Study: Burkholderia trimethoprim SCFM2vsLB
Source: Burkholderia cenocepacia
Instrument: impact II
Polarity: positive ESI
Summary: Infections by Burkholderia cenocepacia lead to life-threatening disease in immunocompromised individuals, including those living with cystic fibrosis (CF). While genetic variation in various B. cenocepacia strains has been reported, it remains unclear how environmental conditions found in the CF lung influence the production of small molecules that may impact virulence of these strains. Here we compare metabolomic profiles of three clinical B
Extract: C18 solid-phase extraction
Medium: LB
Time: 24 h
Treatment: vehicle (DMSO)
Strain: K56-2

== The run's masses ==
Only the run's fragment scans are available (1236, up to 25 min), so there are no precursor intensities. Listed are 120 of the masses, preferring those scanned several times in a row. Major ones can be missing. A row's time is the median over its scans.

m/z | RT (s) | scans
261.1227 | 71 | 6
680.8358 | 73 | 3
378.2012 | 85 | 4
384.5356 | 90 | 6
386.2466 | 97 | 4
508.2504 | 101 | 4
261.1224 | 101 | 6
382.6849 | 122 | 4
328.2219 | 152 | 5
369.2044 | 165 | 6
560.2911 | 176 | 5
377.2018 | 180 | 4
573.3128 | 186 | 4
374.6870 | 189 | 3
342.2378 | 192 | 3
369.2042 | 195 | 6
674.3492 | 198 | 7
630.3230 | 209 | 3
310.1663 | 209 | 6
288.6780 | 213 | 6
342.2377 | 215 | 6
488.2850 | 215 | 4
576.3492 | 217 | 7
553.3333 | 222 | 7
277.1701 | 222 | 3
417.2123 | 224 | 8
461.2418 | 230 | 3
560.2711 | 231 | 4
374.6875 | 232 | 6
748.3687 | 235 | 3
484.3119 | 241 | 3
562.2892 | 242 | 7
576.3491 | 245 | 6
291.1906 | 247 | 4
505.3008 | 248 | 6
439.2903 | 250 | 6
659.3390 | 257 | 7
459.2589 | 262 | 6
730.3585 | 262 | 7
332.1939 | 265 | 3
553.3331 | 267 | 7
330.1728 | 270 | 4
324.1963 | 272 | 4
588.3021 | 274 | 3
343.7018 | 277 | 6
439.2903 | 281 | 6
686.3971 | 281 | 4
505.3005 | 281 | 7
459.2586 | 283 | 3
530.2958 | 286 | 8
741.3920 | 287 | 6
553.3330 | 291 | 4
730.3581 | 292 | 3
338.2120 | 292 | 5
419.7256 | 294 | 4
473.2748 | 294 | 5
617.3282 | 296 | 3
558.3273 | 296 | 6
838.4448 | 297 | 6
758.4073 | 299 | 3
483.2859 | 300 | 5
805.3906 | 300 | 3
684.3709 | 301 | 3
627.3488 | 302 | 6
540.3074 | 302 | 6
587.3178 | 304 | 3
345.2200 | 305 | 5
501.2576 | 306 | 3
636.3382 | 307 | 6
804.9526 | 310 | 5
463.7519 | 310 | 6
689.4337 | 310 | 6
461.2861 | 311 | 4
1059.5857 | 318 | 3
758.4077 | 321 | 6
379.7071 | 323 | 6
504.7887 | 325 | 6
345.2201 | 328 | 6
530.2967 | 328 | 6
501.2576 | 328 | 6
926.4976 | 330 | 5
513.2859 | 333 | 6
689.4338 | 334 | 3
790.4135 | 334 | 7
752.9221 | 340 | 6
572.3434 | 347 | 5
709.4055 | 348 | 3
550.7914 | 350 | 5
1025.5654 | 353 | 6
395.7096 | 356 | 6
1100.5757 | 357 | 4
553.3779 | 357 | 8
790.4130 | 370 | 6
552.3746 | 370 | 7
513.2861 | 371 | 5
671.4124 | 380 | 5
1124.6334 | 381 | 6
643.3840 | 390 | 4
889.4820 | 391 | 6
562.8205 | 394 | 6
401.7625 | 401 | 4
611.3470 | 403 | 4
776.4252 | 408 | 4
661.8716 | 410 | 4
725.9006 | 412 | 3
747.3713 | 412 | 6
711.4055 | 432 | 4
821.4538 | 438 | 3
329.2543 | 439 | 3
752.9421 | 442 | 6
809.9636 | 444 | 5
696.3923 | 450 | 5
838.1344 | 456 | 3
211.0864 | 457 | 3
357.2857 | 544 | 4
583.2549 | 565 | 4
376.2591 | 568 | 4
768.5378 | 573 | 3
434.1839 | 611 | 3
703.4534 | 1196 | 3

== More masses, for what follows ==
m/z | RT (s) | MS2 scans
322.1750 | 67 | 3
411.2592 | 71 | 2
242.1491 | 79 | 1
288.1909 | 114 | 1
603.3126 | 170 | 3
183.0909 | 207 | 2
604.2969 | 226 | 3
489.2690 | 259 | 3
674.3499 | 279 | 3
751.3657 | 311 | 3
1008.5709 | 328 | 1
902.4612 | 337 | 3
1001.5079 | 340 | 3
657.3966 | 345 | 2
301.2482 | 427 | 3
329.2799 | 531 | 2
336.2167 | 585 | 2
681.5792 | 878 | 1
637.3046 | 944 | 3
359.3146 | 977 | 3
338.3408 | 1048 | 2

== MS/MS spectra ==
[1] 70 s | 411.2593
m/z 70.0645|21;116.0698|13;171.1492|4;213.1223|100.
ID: Likely CC(C)C(N)C(=O)NC(C(=O)N1CCCC1C(=O)N1CCCC1C(=O)O)C(C)C or a close isomer (C20H34N4O5, [M+H]+). (p = 0.75). Likely class: Polypeptides.
Annotated peaks: m/z 213.1223 C10H17N2O3+ | m/z 116.0698 C5H10NO2+ | m/z 70.0645 C4H8N+

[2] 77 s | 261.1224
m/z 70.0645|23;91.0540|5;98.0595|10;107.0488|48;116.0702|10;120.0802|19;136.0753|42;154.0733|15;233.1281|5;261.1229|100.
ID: Formula C14H16N2O3, ion [M+H]+. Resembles cyclo(tyrosyl-prolyl) (O=C1C(Cc2ccc(O)cc2)N=C(O)C2CCCN12) but not peak for peak; possibly an isomer. Belongs to Carboxylic acids and derivatives.
Annotated peaks: m/z 261.1229 C14H17N2O3+ (precursor) | m/z 233.1281 C13H17N2O2+ loss of CO | m/z 136.0753 C8H10NO+ | m/z 107.0488 C7H7O+ | m/z 98.0595 C5H8NO+ | m/z 70.0645 C4H8N+

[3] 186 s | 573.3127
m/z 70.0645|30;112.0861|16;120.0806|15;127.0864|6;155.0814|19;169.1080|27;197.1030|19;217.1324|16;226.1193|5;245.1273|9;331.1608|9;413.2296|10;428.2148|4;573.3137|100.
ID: [M+H]+ of C27H40N8O6; a weak lead is NC(N)=NCCCC(N)C(=O)NCC(=O)N1CCCC1C(=O)NC(Cc1ccccc1)C(=O)N1CCCC1C(=O)O or something close to it. (p = 0.51). Likely class: Polypeptides.
Annotated peaks: m/z 573.3137 C27H41N8O6+ (precursor) | m/z 217.1324 C13H17N2O+ | m/z 169.1080 C7H13N4O+ | m/z 155.0814 C7H11N2O2+ | m/z 127.0864 C6H11N2O+ | m/z 120.0806 C8H10N+ | m/z 112.0861 C5H10N3+ | m/z 70.0645 C4H8N+

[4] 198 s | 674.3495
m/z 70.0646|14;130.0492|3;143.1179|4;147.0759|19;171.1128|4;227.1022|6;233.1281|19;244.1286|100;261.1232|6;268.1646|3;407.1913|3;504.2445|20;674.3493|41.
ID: [M+H]+ of C32H47N7O9; a weak lead is CC(N)C(=O)NC(C(=O)N1CCCC1C(=O)NC(Cc1ccc(O)cc1)C(=O)N1CCCC1C(=O)NC(CCC(N)=O)C(=O)O)C(C)C or something close to it. (p = 0.52).
Annotated peaks: m/z 674.3493 C32H48N7O9+ (precursor) | m/z 261.1232 C14H17N2O3+ | m/z 233.1281 C13H17N2O2+ | m/z 147.0759 C5H11N2O3+ | m/z 70.0646 C4H8N+

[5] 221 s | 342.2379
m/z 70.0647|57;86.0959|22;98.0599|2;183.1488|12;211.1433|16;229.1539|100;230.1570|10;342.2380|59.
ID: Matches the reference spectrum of diprotin A. Formula C17H31N3O4, ion [M+H]+, structure CCC(C)C(N)C(=O)N1CCCC1C(=O)NC(C(=O)O)C(C)CC. Isomers are not excluded. (Organic acids and derivatives / Carboxylic acids and derivatives).
Annotated peaks: m/z 342.2380 C17H32N3O4+ (precursor) | m/z 229.1539 C11H21N2O3+ | m/z 211.1433 C11H19N2O2+ | m/z 183.1488 C10H19N2O+ | m/z 98.0599 C5H8NO+ | m/z 86.0959 C5H12N+ | m/z 70.0647 C4H8N+

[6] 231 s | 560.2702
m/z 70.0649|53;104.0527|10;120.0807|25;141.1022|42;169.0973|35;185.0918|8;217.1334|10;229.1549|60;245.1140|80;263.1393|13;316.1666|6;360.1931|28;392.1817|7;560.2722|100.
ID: Likely CC(N)C(=O)N1CCCC1C(=O)NC(Cc1ccccc1)C(=O)N1CCCC1C(=O)NC(CCC(=O)O)C(=O)O or a close isomer (C27H37N5O8, [M+H]+). (p = 0.74).
Annotated peaks: m/z 560.2722 C27H38N5O8+ (precursor) | m/z 229.1549 C11H21N2O3+ | m/z 217.1334 C13H17N2O+ | m/z 185.0918 C8H13N2O3+ | m/z 169.0973 C8H13N2O2+ | m/z 141.1022 C7H13N2O+ | m/z 120.0807 C8H10N+ | m/z 70.0649 C4H8N+

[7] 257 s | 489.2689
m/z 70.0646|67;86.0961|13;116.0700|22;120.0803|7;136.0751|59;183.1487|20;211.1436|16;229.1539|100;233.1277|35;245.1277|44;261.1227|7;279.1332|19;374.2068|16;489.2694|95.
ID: [M+H]+ of C25H36N4O6; a weak lead is CC(C)CC(N)C(=O)N1CCCC1C(=O)NC(Cc1ccc(O)cc1)C(=O)N1CCCC1C(=O)O or something close to it. (p = 0.52). Likely class: Polypeptides.
Annotated peaks: m/z 489.2694 C25H37N4O6+ (precursor) | m/z 374.2068 C20H28N3O4+ | m/z 279.1332 C14H19N2O4+ | m/z 261.1227 C14H17N2O3+ | m/z 245.1277 C14H17N2O2+ | m/z 233.1277 C13H17N2O2+ | m/z 229.1539 C11H21N2O3+ | m/z 211.1436 C11H19N2O2+ | m/z 183.1487 C10H19N2O+ | m/z 136.0751 C8H10NO+ | m/z 120.0803 C8H10N+ | m/z 116.0700 C5H10NO2+ | m/z 86.0961 C5H12N+ | m/z 70.0646 C4H8N+
Chance of each structure for C25H36N4O6 [M+H]+: CC(C)CC(N)C(=O)N1CCCC1C(=O)NC(Cc1ccc(O)cc1)C(=O)N1CCCC1C(=O)O: 0.11 | other: 0.89

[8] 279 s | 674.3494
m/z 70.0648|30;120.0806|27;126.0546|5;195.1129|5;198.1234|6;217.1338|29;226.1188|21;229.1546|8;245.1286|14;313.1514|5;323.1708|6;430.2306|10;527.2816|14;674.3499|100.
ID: Likely CC(C)C(NC(=O)C(CO)NC(=O)C(CCC(N)=O)NC(=O)C1CCCN1C(=O)C1CCCN1C(=O)C(N)Cc1ccccc1)C(=O)O or a close isomer (C32H47N7O9, [M+H]+). (p = 0.76). Likely class: Polypeptides.
Annotated peaks: m/z 674.3499 C32H48N7O9+ (precursor) | m/z 245.1286 C14H17N2O2+ | m/z 229.1546 C11H21N2O3+ | m/z 226.1188 C10H16N3O3+ | m/z 217.1338 C13H17N2O+ | m/z 198.1234 C9H16N3O2+ | m/z 195.1129 C10H15N2O2+ | m/z 126.0546 C6H8NO2+ | m/z 120.0806 C8H10N+ | m/z 70.0648 C4H8N+

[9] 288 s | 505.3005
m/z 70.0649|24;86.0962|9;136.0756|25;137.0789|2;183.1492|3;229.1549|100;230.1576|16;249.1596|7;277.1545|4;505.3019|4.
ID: [M+H]+ of C26H40N4O6; a weak lead is CCC(C)C(NC(=O)C1CCCN1C(=O)C(NC(=O)C(N)Cc1ccc(O)cc1)C(C)CC)C(=O)O or something close to it. (p = 0.53).
Annotated peaks: m/z 505.3019 C26H41N4O6+ (precursor) | m/z 277.1545 C15H21N2O3+ | m/z 249.1596 C14H21N2O2+ | m/z 229.1549 C11H21N2O3+ | m/z 136.0756 C8H10NO+ | m/z 86.0962 C5H12N+ | m/z 70.0649 C4H8N+

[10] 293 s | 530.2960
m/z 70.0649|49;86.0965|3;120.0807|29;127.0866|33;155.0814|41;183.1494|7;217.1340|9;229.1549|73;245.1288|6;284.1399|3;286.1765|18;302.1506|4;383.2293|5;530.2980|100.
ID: [M+H]+ of C27H39N5O6; a weak lead is CCC(C)C(NC(=O)C1CCCN1C(=O)CNC(=O)C1CCCN1C(=O)C(N)Cc1ccccc1)C(=O)O or something close to it. (p = 0.53). Likely class: Polypeptides.
Annotated peaks: m/z 530.2980 C27H40N5O6+ (precursor) | m/z 302.1506 C16H20N3O3+ | m/z 245.1288 C14H17N2O2+ | m/z 229.1549 C11H21N2O3+ | m/z 217.1340 C13H17N2O+ | m/z 183.1494 C10H19N2O+ | m/z 155.0814 C7H11N2O2+ | m/z 127.0866 C6H11N2O+ | m/z 120.0807 C8H10N+ | m/z 86.0965 C5H12N+ | m/z 70.0649 C4H8N+
Chance of each structure for C27H39N5O6 [M+H]+: CCC(C)C(NC(=O)C1CCCN1C(=O)CNC(=O)C1CCCN1C(=O)C(N)Cc1ccccc1)C(=O)O: 0.40 | CC(C)CC(NC(=O)C1CCCN1C(=O)CNC(=O)C1CCCN1C(=O)C(N)Cc1ccccc1)C(=O)O (in silico): 0.04 | other: 0.56

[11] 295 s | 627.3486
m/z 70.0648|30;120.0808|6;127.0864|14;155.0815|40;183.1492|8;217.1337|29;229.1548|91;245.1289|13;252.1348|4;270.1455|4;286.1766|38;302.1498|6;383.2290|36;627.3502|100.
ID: Likely Isoleucine, L-prolyl-phenylalanyl-prolylglycyl-prolyl-, CCC(C)C(NC(=O)C1CCCN1C(=O)CNC(=O)C1CCCN1C(=O)C(Cc1ccccc1)NC(=O)C1CCCN1)C(=O)O or a close isomer (C32H46N6O7, [M+H]+). (p = 0.71). Likely class: Polypeptides.
Annotated peaks: m/z 627.3502 C32H47N6O7+ (precursor) | m/z 229.1548 C11H21N2O3+ | m/z 217.1337 C13H17N2O+ | m/z 183.1492 C10H19N2O+ | m/z 155.0815 C7H11N2O2+ | m/z 127.0864 C6H11N2O+ | m/z 120.0808 C8H10N+ | m/z 70.0648 C4H8N+

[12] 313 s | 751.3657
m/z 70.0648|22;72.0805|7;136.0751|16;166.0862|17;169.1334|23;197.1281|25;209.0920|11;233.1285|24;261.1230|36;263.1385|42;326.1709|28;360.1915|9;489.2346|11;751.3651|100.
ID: Likely CC(C)C(NC(=O)C1CCCN1C(=O)C(N)Cc1ccc(O)cc1)C(=O)NC(CCC(=O)O)C(=O)N1CCCC1C(=O)NC(Cc1ccccc1)C(=O)O or a close isomer (C38H50N6O10, [M+H]+). (p = 0.71).
Annotated peaks: m/z 751.3651 C38H51N6O10+ (precursor) | m/z 263.1385 C14H19N2O3+ | m/z 261.1230 C14H17N2O3+ | m/z 233.1285 C13H17N2O2+ | m/z 209.0920 C10H13N2O3+ | m/z 197.1281 C10H17N2O2+ | m/z 169.1334 C9H17N2O+ | m/z 166.0862 C9H12NO2+ | m/z 136.0751 C8H10NO+ | m/z 72.0805 C4H10N+ | m/z 70.0648 C4H8N+

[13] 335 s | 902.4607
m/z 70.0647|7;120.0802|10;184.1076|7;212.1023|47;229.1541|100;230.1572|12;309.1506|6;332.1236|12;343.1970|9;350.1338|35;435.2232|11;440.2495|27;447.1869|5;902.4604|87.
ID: [M+H]+ of C42H63N9O13; a weak lead is CCC(C)C(NC(=O)C1CCCN1C(=O)C(CC(N)=O)NC(=O)C1CCCN1C(=O)C(NC(=O)C(CC(=O)O)NC(=O)C(CO)NC(=O)C(N)Cc1ccccc1)C(C)CC)C(=O)O or something close to it. (p = 0.50). Likely class: Peptidomimetics.
Annotated peaks: m/z 902.4604 C42H64N9O13+ (precursor) | m/z 229.1541 C11H21N2O3+ | m/z 212.1023 C9H14N3O3+ | m/z 184.1076 C8H14N3O2+ | m/z 120.0802 C8H10N+ | m/z 70.0647 C4H8N+
Chance of each structure for C42H63N9O13 [M+H]+: CCC(C)C(NC(=O)C1CCCN1C(=O)C(CC(N)=O)NC(=O)C1CCCN1C(=O)C(NC(=O)C(CC(=O)O)NC(=O)C(CO)NC(=O)C(N)Cc1ccccc1)C(C)CC)C(=O)O: 0.15 | other: 0.85

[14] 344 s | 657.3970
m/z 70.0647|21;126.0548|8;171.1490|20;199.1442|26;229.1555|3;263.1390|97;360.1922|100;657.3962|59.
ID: [M+H]+ of C34H52N6O7; a weak lead is CC(C)C(N)C(=O)NC(C(=O)NC(C(=O)N1CCCC1C(=O)N1CCCC1C(=O)NC(Cc1ccccc1)C(=O)O)C(C)C)C(C)C or something close to it. (p = 0.70). Likely class: Polypeptides.
Annotated peaks: m/z 657.3962 C34H53N6O7+ (precursor) | m/z 263.1390 C14H19N2O3+ | m/z 199.1442 C10H19N2O2+ | m/z 171.1490 C9H19N2O+ | m/z 126.0548 C6H8NO2+ | m/z 70.0647 C4H8N+

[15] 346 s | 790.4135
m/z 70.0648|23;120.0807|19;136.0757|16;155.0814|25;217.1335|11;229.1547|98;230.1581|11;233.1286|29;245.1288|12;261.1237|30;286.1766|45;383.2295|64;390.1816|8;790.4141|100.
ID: Likely CCC(C)C(NC(=O)C1CCCN1C(=O)CNC(=O)C1CCCN1C(=O)C(Cc1ccccc1)NC(=O)C1CCCN1C(=O)C(N)Cc1ccc(O)cc1)C(=O)O or a close isomer (C41H55N7O9, [M+H]+). (p = 0.73).
Annotated peaks: m/z 790.4141 C41H56N7O9+ (precursor) | m/z 245.1288 C14H17N2O2+ | m/z 233.1286 C13H17N2O2+ | m/z 229.1547 C11H21N2O3+ | m/z 217.1335 C13H17N2O+ | m/z 155.0814 C7H11N2O2+ | m/z 136.0757 C8H10NO+ | m/z 120.0807 C8H10N+ | m/z 70.0648 C4H8N+

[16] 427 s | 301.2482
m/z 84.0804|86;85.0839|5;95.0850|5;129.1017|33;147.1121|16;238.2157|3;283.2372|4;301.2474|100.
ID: Tentatively Lys-C10:0, CCCCCCCCCC(=O)NC(CCCCN)C(=O)O (C16H32N2O3, [M+H]+). (p = 0.64). Likely class: Carboxylic acids and derivatives.
Annotated peaks: m/z 301.2474 C16H33N2O3+ (precursor) | m/z 283.2372 C16H31N2O2+ loss of H2O | m/z 147.1121 C6H15N2O2+ | m/z 129.1017 C6H13N2O+ | m/z 95.0850 C7H11+ | m/z 84.0804 C5H10N+
Chance of each structure for C16H32N2O3 [M+H]+: Lys-C10:0, CCCCCCCCCC(=O)NC(CCCCN)C(=O)O: 0.64 | other: 0.36

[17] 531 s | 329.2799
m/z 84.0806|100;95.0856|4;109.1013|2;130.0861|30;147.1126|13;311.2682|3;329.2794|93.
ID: [M+H]+ of C18H36N2O3; a weak lead is Lauroyl Lysine, CCCCCCCCCCCC(=O)NCCCCC(N)C(=O)O or something close to it. (p = 0.64). Likely class: Carboxylic acids and derivatives.
Annotated peaks: m/z 329.2794 C18H37N2O3+ (precursor) | m/z 147.1126 C6H15N2O2+ | m/z 130.0861 C6H12NO2+ | m/z 95.0856 C7H11+ | m/z 84.0806 C5H10N+

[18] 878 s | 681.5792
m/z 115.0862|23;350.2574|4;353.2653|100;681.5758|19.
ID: [M+H]+ of C40H76N2O6; a weak lead is CCCCCCCCCCCCCC(CC(=O)NC(CCCN)C(=O)O)OC(=O)C(O)CCCCCCCCC1CC1CCCCCC or something close to it. (p = 0.51).
Annotated peaks: m/z 681.5758 C40H77N2O6+ (precursor) | m/z 115.0862 C5H11N2O+
Chance of each structure for C40H76N2O6 [M+H]+: CCCCCCCCCCCCCC(CC(=O)NC(CCCN)C(=O)O)OC(=O)C(O)CCCCCCCCC1CC1CCCCCC: 0.32 | CCCCCCCCCCCCCC(CC(=O)NC(CCCN)C(=O)O)OC(=O)CC(O)CCCCCCCC1CC1CCCCCC: 0.32 | other: 0.36

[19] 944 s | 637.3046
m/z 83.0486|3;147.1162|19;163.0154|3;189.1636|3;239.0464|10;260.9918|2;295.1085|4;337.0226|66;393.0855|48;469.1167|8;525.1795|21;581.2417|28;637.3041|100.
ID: Tentatively CC(C)(C)c1ccc(OP2(=O)OCC3(CO2)COP(=O)(Oc2ccc(C(C)(C)C)cc2C(C)(C)C)OC3)c(C(C)(C)C)c1 (C33H50O8P2, [M+H]+). (p = 0.64).
Annotated peaks: m/z 637.3041 C33H51O8P2+ (precursor) | m/z 581.2417 C29H43O8P2+ loss of C4H8 | m/z 525.1795 C25H35O8P2+ | m/z 469.1167 C21H27O8P2+ | m/z 393.0855 C15H23O8P2+ | m/z 163.0154 C5H8O4P+ | m/z 147.1162 C11H15+ | m/z 83.0486 C5H7O+
Chance of each structure for C33H50O8P2 [M+H]+: CC(C)(C)c1ccc(OP2(=O)OCC3(CO2)COP(=O)(Oc2ccc(C(C)(C)C)cc2C(C)(C)C)OC3)c(C(C)(C)C)c1: 0.64 | other: 0.36

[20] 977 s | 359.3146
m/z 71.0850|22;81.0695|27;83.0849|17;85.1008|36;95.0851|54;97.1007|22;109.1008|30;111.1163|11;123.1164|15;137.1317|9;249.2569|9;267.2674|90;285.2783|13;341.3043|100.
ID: Tentative: MG 18:0 (C21H42O4, [M+H]+). Compound class: monoacylglycerol.
Annotated peaks: m/z 341.3043 C21H41O3+ loss of H2O | m/z 285.2783 C18H37O2+ loss of C3H6O2 | m/z 267.2674 C18H35O+ loss of C3H8O3 | m/z 249.2569 C18H33+ | m/z 137.1317 C10H17+ | m/z 123.1164 C9H15+ | m/z 111.1163 C8H15+ | m/z 109.1008 C8H13+ | m/z 97.1007 C7H13+ | m/z 95.0851 C7H11+ | m/z 85.1008 C6H13+ | m/z 83.0849 C6H11+ | m/z 81.0695 C6H9+ | m/z 71.0850 C5H11+

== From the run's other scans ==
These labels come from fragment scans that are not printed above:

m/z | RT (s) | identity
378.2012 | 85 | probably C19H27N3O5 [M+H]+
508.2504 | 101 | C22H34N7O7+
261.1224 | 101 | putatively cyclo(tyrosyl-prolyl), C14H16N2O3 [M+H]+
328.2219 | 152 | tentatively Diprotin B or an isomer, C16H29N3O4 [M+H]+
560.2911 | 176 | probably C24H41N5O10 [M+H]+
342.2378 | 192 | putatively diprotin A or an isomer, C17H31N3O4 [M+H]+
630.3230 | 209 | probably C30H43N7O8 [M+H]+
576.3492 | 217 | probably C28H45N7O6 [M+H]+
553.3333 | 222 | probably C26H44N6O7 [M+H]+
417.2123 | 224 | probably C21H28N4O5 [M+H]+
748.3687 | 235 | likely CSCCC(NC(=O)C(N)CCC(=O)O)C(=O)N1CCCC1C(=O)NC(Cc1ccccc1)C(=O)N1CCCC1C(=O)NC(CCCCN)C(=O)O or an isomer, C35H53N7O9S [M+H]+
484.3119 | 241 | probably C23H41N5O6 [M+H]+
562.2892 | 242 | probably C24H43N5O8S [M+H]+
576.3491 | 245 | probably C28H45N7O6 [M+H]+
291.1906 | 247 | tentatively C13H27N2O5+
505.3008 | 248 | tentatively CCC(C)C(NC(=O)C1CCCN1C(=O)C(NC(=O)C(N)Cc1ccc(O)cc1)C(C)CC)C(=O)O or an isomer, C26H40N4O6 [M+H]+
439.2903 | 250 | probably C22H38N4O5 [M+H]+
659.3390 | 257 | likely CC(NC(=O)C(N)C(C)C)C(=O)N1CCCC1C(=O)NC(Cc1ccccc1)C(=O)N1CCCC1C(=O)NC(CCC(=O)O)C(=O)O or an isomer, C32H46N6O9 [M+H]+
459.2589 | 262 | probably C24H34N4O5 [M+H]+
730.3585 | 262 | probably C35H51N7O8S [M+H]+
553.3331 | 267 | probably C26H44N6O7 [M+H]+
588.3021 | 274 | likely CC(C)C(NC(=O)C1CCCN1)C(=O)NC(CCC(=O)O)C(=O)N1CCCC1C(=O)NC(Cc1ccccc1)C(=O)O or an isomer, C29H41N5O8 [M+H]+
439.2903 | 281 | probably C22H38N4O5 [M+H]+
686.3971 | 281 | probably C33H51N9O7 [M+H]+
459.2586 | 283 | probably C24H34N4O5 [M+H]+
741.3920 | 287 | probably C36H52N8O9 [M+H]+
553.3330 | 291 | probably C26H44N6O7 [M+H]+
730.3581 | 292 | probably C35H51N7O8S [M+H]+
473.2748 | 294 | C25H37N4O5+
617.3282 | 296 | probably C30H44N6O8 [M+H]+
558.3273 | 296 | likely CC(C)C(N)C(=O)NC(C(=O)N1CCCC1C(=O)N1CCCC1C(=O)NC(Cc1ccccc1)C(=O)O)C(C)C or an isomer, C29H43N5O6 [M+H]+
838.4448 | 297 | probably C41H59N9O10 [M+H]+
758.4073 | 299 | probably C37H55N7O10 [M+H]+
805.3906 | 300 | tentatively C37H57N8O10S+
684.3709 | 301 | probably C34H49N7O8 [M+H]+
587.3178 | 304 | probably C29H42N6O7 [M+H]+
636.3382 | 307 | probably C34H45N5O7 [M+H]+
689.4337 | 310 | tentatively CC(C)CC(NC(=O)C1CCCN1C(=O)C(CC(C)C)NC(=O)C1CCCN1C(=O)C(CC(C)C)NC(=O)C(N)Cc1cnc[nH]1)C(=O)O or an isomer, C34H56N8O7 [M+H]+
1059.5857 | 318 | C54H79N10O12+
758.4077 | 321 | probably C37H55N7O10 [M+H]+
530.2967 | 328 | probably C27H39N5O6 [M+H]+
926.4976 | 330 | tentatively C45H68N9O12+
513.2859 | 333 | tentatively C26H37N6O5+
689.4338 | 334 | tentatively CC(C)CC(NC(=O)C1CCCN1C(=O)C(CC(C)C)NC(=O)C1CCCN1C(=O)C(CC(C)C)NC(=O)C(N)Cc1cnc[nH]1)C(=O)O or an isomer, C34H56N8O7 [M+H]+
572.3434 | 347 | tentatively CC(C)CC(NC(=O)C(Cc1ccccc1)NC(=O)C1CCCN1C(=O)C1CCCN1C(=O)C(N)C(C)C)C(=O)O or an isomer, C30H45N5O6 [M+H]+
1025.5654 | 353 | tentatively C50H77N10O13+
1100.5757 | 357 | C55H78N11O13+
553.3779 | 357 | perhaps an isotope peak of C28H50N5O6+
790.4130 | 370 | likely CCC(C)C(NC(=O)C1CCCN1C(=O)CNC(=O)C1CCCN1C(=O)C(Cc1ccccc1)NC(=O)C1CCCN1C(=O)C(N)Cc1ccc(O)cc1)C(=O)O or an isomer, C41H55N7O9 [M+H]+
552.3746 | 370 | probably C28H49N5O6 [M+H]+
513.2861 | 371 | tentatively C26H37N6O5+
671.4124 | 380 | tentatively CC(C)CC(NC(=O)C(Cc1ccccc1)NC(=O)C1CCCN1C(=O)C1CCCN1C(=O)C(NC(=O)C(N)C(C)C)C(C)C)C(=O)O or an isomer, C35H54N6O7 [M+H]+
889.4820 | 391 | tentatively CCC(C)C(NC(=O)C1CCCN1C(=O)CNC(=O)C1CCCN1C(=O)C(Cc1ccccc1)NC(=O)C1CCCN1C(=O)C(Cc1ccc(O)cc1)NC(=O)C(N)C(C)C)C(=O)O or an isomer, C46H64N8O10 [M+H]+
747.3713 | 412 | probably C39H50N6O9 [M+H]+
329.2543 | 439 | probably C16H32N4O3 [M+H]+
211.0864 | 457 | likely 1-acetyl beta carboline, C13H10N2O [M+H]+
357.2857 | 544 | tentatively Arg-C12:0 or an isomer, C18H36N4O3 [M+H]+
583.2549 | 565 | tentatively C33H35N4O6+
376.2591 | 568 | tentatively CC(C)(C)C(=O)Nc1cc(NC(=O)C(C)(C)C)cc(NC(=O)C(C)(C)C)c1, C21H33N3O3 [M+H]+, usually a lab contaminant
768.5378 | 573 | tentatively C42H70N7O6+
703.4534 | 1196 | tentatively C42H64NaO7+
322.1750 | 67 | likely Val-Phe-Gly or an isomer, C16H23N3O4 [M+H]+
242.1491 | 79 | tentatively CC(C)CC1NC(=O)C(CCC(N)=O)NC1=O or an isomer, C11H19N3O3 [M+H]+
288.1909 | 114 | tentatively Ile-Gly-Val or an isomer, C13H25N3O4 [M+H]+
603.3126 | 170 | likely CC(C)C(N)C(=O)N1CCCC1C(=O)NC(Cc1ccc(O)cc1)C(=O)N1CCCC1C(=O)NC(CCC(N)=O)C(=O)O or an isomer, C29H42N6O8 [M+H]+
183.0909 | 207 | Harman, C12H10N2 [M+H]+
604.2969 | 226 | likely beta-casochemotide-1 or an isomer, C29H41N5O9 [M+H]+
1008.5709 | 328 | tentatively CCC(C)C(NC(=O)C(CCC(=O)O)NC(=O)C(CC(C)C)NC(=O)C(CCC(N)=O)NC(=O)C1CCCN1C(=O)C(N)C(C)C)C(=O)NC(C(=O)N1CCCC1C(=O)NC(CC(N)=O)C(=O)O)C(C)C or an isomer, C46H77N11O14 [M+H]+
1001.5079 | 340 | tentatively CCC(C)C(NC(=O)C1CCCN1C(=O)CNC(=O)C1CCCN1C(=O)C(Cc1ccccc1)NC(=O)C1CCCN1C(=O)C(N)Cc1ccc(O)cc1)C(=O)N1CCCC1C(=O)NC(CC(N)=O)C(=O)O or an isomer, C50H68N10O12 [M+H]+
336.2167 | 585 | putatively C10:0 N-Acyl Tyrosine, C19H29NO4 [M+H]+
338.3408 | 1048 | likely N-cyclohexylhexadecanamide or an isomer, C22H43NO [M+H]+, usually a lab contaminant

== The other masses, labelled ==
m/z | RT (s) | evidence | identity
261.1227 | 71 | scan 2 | tentatively cyclo(tyrosyl-prolyl) or an isomer, C14H16N2O3 [M+H]+
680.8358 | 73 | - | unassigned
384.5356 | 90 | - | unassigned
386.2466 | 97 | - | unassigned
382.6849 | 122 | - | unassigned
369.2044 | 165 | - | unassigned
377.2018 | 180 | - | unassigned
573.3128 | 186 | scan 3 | tentatively NC(N)=NCCCC(N)C(=O)NCC(=O)N1CCCC1C(=O)NC(Cc1ccccc1)C(=O)N1CCCC1C(=O)O or an isomer, C27H40N8O6 [M+H]+
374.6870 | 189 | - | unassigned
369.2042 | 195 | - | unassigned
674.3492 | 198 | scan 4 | tentatively CC(N)C(=O)NC(C(=O)N1CCCC1C(=O)NC(Cc1ccc(O)cc1)C(=O)N1CCCC1C(=O)NC(CCC(N)=O)C(=O)O)C(C)C or an isomer, C32H47N7O9 [M+H]+
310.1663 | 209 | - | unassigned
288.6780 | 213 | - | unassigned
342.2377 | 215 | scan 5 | putatively diprotin A or an isomer, C17H31N3O4 [M+H]+
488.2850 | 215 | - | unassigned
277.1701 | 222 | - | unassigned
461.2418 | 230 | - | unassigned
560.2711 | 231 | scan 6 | likely CC(N)C(=O)N1CCCC1C(=O)NC(Cc1ccccc1)C(=O)N1CCCC1C(=O)NC(CCC(=O)O)C(=O)O or an isomer, C27H37N5O8 [M+H]+
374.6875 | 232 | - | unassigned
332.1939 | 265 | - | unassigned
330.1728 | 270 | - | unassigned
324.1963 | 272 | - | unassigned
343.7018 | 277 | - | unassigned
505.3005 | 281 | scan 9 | tentatively CCC(C)C(NC(=O)C1CCCN1C(=O)C(NC(=O)C(N)Cc1ccc(O)cc1)C(C)CC)C(=O)O or an isomer, C26H40N4O6 [M+H]+
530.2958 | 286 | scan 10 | tentatively CCC(C)C(NC(=O)C1CCCN1C(=O)CNC(=O)C1CCCN1C(=O)C(N)Cc1ccccc1)C(=O)O or an isomer, C27H39N5O6 [M+H]+
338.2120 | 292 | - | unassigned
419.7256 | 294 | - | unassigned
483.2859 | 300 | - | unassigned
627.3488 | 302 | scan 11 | likely Isoleucine, L-prolyl-phenylalanyl-prolylglycyl-prolyl- or an isomer, C32H46N6O7 [M+H]+
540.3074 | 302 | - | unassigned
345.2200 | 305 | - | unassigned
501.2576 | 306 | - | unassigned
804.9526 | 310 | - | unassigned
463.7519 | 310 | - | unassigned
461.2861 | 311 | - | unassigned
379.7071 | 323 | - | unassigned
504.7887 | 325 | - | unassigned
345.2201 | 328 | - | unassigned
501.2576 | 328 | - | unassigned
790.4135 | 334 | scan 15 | likely CCC(C)C(NC(=O)C1CCCN1C(=O)CNC(=O)C1CCCN1C(=O)C(Cc1ccccc1)NC(=O)C1CCCN1C(=O)C(N)Cc1ccc(O)cc1)C(=O)O or an isomer, C41H55N7O9 [M+H]+
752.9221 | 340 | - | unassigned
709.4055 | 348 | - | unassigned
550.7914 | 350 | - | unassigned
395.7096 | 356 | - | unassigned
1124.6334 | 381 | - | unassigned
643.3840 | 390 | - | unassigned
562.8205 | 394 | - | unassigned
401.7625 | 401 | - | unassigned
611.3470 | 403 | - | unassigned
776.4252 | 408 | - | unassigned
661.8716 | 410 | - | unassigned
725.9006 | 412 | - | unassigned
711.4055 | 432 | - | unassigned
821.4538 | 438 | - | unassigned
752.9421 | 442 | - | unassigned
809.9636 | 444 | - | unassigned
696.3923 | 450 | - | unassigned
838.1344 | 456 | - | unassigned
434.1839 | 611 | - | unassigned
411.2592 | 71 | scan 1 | likely CC(C)C(N)C(=O)NC(C(=O)N1CCCC1C(=O)N1CCCC1C(=O)O)C(C)C or an isomer, C20H34N4O5 [M+H]+
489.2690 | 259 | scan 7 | tentatively CC(C)CC(N)C(=O)N1CCCC1C(=O)NC(Cc1ccc(O)cc1)C(=O)N1CCCC1C(=O)O or an isomer, C25H36N4O6 [M+H]+
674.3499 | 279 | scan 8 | likely CC(C)C(NC(=O)C(CO)NC(=O)C(CCC(N)=O)NC(=O)C1CCCN1C(=O)C1CCCN1C(=O)C(N)Cc1ccccc1)C(=O)O or an isomer, C32H47N7O9 [M+H]+
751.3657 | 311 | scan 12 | likely CC(C)C(NC(=O)C1CCCN1C(=O)C(N)Cc1ccc(O)cc1)C(=O)NC(CCC(=O)O)C(=O)N1CCCC1C(=O)NC(Cc1ccccc1)C(=O)O or an isomer, C38H50N6O10 [M+H]+
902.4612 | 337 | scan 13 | tentatively CCC(C)C(NC(=O)C1CCCN1C(=O)C(CC(N)=O)NC(=O)C1CCCN1C(=O)C(NC(=O)C(CC(=O)O)NC(=O)C(CO)NC(=O)C(N)Cc1ccccc1)C(C)CC)C(=O)O or an isomer, C42H63N9O13 [M+H]+
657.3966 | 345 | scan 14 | tentatively CC(C)C(N)C(=O)NC(C(=O)NC(C(=O)N1CCCC1C(=O)N1CCCC1C(=O)NC(Cc1ccccc1)C(=O)O)C(C)C)C(C)C or an isomer, C34H52N6O7 [M+H]+
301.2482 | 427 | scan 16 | tentatively Lys-C10:0, C16H32N2O3 [M+H]+
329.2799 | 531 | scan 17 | tentatively Lauroyl Lysine or an isomer, C18H36N2O3 [M+H]+
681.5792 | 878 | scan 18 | tentatively CCCCCCCCCCCCCC(CC(=O)NC(CCCN)C(=O)O)OC(=O)C(O)CCCCCCCCC1CC1CCCCCC or an isomer, C40H76N2O6 [M+H]+
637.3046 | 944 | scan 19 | tentatively CC(C)(C)c1ccc(OP2(=O)OCC3(CO2)COP(=O)(Oc2ccc(C(C)(C)C)cc2C(C)(C)C)OC3)c(C(C)(C)C)c1, C33H50O8P2 [M+H]+, usually a lab contaminant
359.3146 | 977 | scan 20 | tentatively MG 18:0 or an isomer, C21H42O4 [M+H]+

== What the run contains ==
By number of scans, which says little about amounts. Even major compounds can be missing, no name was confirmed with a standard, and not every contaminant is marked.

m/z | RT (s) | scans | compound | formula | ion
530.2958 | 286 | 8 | tentatively CCC(C)C(NC(=O)C1CCCN1C(=O)CNC(=O)C1CCCN1C(=O)C(N)Cc1ccccc1)C(=O)O or an isomer | C27H39N5O6 | [M+H]+
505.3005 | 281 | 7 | tentatively CCC(C)C(NC(=O)C1CCCN1C(=O)C(NC(=O)C(N)Cc1ccc(O)cc1)C(C)CC)C(=O)O or an isomer | C26H40N4O6 | [M+H]+
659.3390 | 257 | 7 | likely CC(NC(=O)C(N)C(C)C)C(=O)N1CCCC1C(=O)NC(Cc1ccccc1)C(=O)N1CCCC1C(=O)NC(CCC(=O)O)C(=O)O or an isomer | C32H46N6O9 | [M+H]+
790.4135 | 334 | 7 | likely CCC(C)C(NC(=O)C1CCCN1C(=O)CNC(=O)C1CCCN1C(=O)C(Cc1ccccc1)NC(=O)C1CCCN1C(=O)C(N)Cc1ccc(O)cc1)C(=O)O or an isomer | C41H55N7O9 | [M+H]+
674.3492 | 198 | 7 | tentatively CC(N)C(=O)NC(C(=O)N1CCCC1C(=O)NC(Cc1ccc(O)cc1)C(=O)N1CCCC1C(=O)NC(CCC(N)=O)C(=O)O)C(C)C or an isomer | C32H47N7O9 | [M+H]+
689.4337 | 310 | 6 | tentatively CC(C)CC(NC(=O)C1CCCN1C(=O)C(CC(C)C)NC(=O)C1CCCN1C(=O)C(CC(C)C)NC(=O)C(N)Cc1cnc[nH]1)C(=O)O or an isomer | C34H56N8O7 | [M+H]+
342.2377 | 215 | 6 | putatively diprotin A or an isomer | C17H31N3O4 | [M+H]+
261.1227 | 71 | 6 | tentatively cyclo(tyrosyl-prolyl) or an isomer | C14H16N2O3 | [M+H]+
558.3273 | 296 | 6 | likely CC(C)C(N)C(=O)NC(C(=O)N1CCCC1C(=O)N1CCCC1C(=O)NC(Cc1ccccc1)C(=O)O)C(C)C or an isomer | C29H43N5O6 | [M+H]+
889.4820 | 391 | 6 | tentatively CCC(C)C(NC(=O)C1CCCN1C(=O)CNC(=O)C1CCCN1C(=O)C(Cc1ccccc1)NC(=O)C1CCCN1C(=O)C(Cc1ccc(O)cc1)NC(=O)C(N)C(C)C)C(=O)O or an isomer | C46H64N8O10 | [M+H]+
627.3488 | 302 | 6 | likely Isoleucine, L-prolyl-phenylalanyl-prolylglycyl-prolyl- or an isomer | C32H46N6O7 | [M+H]+
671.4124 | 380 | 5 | tentatively CC(C)CC(NC(=O)C(Cc1ccccc1)NC(=O)C1CCCN1C(=O)C1CCCN1C(=O)C(NC(=O)C(N)C(C)C)C(C)C)C(=O)O or an isomer | C35H54N6O7 | [M+H]+
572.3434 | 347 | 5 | tentatively CC(C)CC(NC(=O)C(Cc1ccccc1)NC(=O)C1CCCN1C(=O)C1CCCN1C(=O)C(N)C(C)C)C(=O)O or an isomer | C30H45N5O6 | [M+H]+
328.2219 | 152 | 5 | tentatively Diprotin B or an isomer | C16H29N3O4 | [M+H]+
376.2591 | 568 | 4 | tentatively CC(C)(C)C(=O)Nc1cc(NC(=O)C(C)(C)C)cc(NC(=O)C(C)(C)C)c1, usually a lab contaminant | C21H33N3O3 | [M+H]+
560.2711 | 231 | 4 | likely CC(N)C(=O)N1CCCC1C(=O)NC(Cc1ccccc1)C(=O)N1CCCC1C(=O)NC(CCC(=O)O)C(=O)O or an isomer | C27H37N5O8 | [M+H]+
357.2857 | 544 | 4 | tentatively Arg-C12:0 or an isomer | C18H36N4O3 | [M+H]+
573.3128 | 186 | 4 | tentatively NC(N)=NCCCC(N)C(=O)NCC(=O)N1CCCC1C(=O)NC(Cc1ccccc1)C(=O)N1CCCC1C(=O)O or an isomer | C27H40N8O6 | [M+H]+
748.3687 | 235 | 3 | likely CSCCC(NC(=O)C(N)CCC(=O)O)C(=O)N1CCCC1C(=O)NC(Cc1ccccc1)C(=O)N1CCCC1C(=O)NC(CCCCN)C(=O)O or an isomer | C35H53N7O9S | [M+H]+
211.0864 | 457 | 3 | likely 1-acetyl beta carboline | C13H10N2O | [M+H]+
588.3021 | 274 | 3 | likely CC(C)C(NC(=O)C1CCCN1)C(=O)NC(CCC(=O)O)C(=O)N1CCCC1C(=O)NC(Cc1ccccc1)C(=O)O or an isomer | C29H41N5O8 | [M+H]+
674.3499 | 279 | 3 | likely CC(C)C(NC(=O)C(CO)NC(=O)C(CCC(N)=O)NC(=O)C1CCCN1C(=O)C1CCCN1C(=O)C(N)Cc1ccccc1)C(=O)O or an isomer | C32H47N7O9 | [M+H]+
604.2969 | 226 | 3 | likely beta-casochemotide-1 or an isomer | C29H41N5O9 | [M+H]+
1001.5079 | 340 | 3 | tentatively CCC(C)C(NC(=O)C1CCCN1C(=O)CNC(=O)C1CCCN1C(=O)C(Cc1ccccc1)NC(=O)C1CCCN1C(=O)C(N)Cc1ccc(O)cc1)C(=O)N1CCCC1C(=O)NC(CC(N)=O)C(=O)O or an isomer | C50H68N10O12 | [M+H]+
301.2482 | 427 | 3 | tentatively Lys-C10:0 | C16H32N2O3 | [M+H]+
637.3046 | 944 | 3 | tentatively CC(C)(C)c1ccc(OP2(=O)OCC3(CO2)COP(=O)(Oc2ccc(C(C)(C)C)cc2C(C)(C)C)OC3)c(C(C)(C)C)c1, usually a lab contaminant | C33H50O8P2 | [M+H]+
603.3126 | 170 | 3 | likely CC(C)C(N)C(=O)N1CCCC1C(=O)NC(Cc1ccc(O)cc1)C(=O)N1CCCC1C(=O)NC(CCC(N)=O)C(=O)O or an isomer | C29H42N6O8 | [M+H]+
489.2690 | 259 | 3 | tentatively CC(C)CC(N)C(=O)N1CCCC1C(=O)NC(Cc1ccc(O)cc1)C(=O)N1CCCC1C(=O)O or an isomer | C25H36N4O6 | [M+H]+
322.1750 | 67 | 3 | likely Val-Phe-Gly or an isomer | C16H23N3O4 | [M+H]+
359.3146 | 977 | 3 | tentatively MG 18:0 or an isomer | C21H42O4 | [M+H]+
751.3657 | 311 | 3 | likely CC(C)C(NC(=O)C1CCCN1C(=O)C(N)Cc1ccc(O)cc1)C(=O)NC(CCC(=O)O)C(=O)N1CCCC1C(=O)NC(Cc1ccccc1)C(=O)O or an isomer | C38H50N6O10 | [M+H]+
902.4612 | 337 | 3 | tentatively CCC(C)C(NC(=O)C1CCCN1C(=O)C(CC(N)=O)NC(=O)C1CCCN1C(=O)C(NC(=O)C(CC(=O)O)NC(=O)C(CO)NC(=O)C(N)Cc1ccccc1)C(C)CC)C(=O)O or an isomer | C42H63N9O13 | [M+H]+
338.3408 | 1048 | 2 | likely N-cyclohexylhexadecanamide or an isomer, usually a lab contaminant | C22H43NO | [M+H]+
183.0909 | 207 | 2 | Harman | C12H10N2 | [M+H]+
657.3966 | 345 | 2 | tentatively CC(C)C(N)C(=O)NC(C(=O)NC(C(=O)N1CCCC1C(=O)N1CCCC1C(=O)NC(Cc1ccccc1)C(=O)O)C(C)C)C(C)C or an isomer | C34H52N6O7 | [M+H]+
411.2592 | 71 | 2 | likely CC(C)C(N)C(=O)NC(C(=O)N1CCCC1C(=O)N1CCCC1C(=O)O)C(C)C or an isomer | C20H34N4O5 | [M+H]+
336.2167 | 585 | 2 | putatively C10:0 N-Acyl Tyrosine | C19H29NO4 | [M+H]+
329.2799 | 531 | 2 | tentatively Lauroyl Lysine or an isomer | C18H36N2O3 | [M+H]+
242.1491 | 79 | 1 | tentatively CC(C)CC1NC(=O)C(CCC(N)=O)NC1=O or an isomer | C11H19N3O3 | [M+H]+
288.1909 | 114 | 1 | tentatively Ile-Gly-Val or an isomer | C13H25N3O4 | [M+H]+
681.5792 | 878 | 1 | tentatively CCCCCCCCCCCCCC(CC(=O)NC(CCCN)C(=O)O)OC(=O)C(O)CCCCCCCCC1CC1CCCCCC or an isomer | C40H76N2O6 | [M+H]+
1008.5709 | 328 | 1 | tentatively CCC(C)C(NC(=O)C(CCC(=O)O)NC(=O)C(CC(C)C)NC(=O)C(CCC(N)=O)NC(=O)C1CCCN1C(=O)C(N)C(C)C)C(=O)NC(C(=O)N1CCCC1C(=O)NC(CC(N)=O)C(=O)O)C(C)C or an isomer | C46H77N11O14 | [M+H]+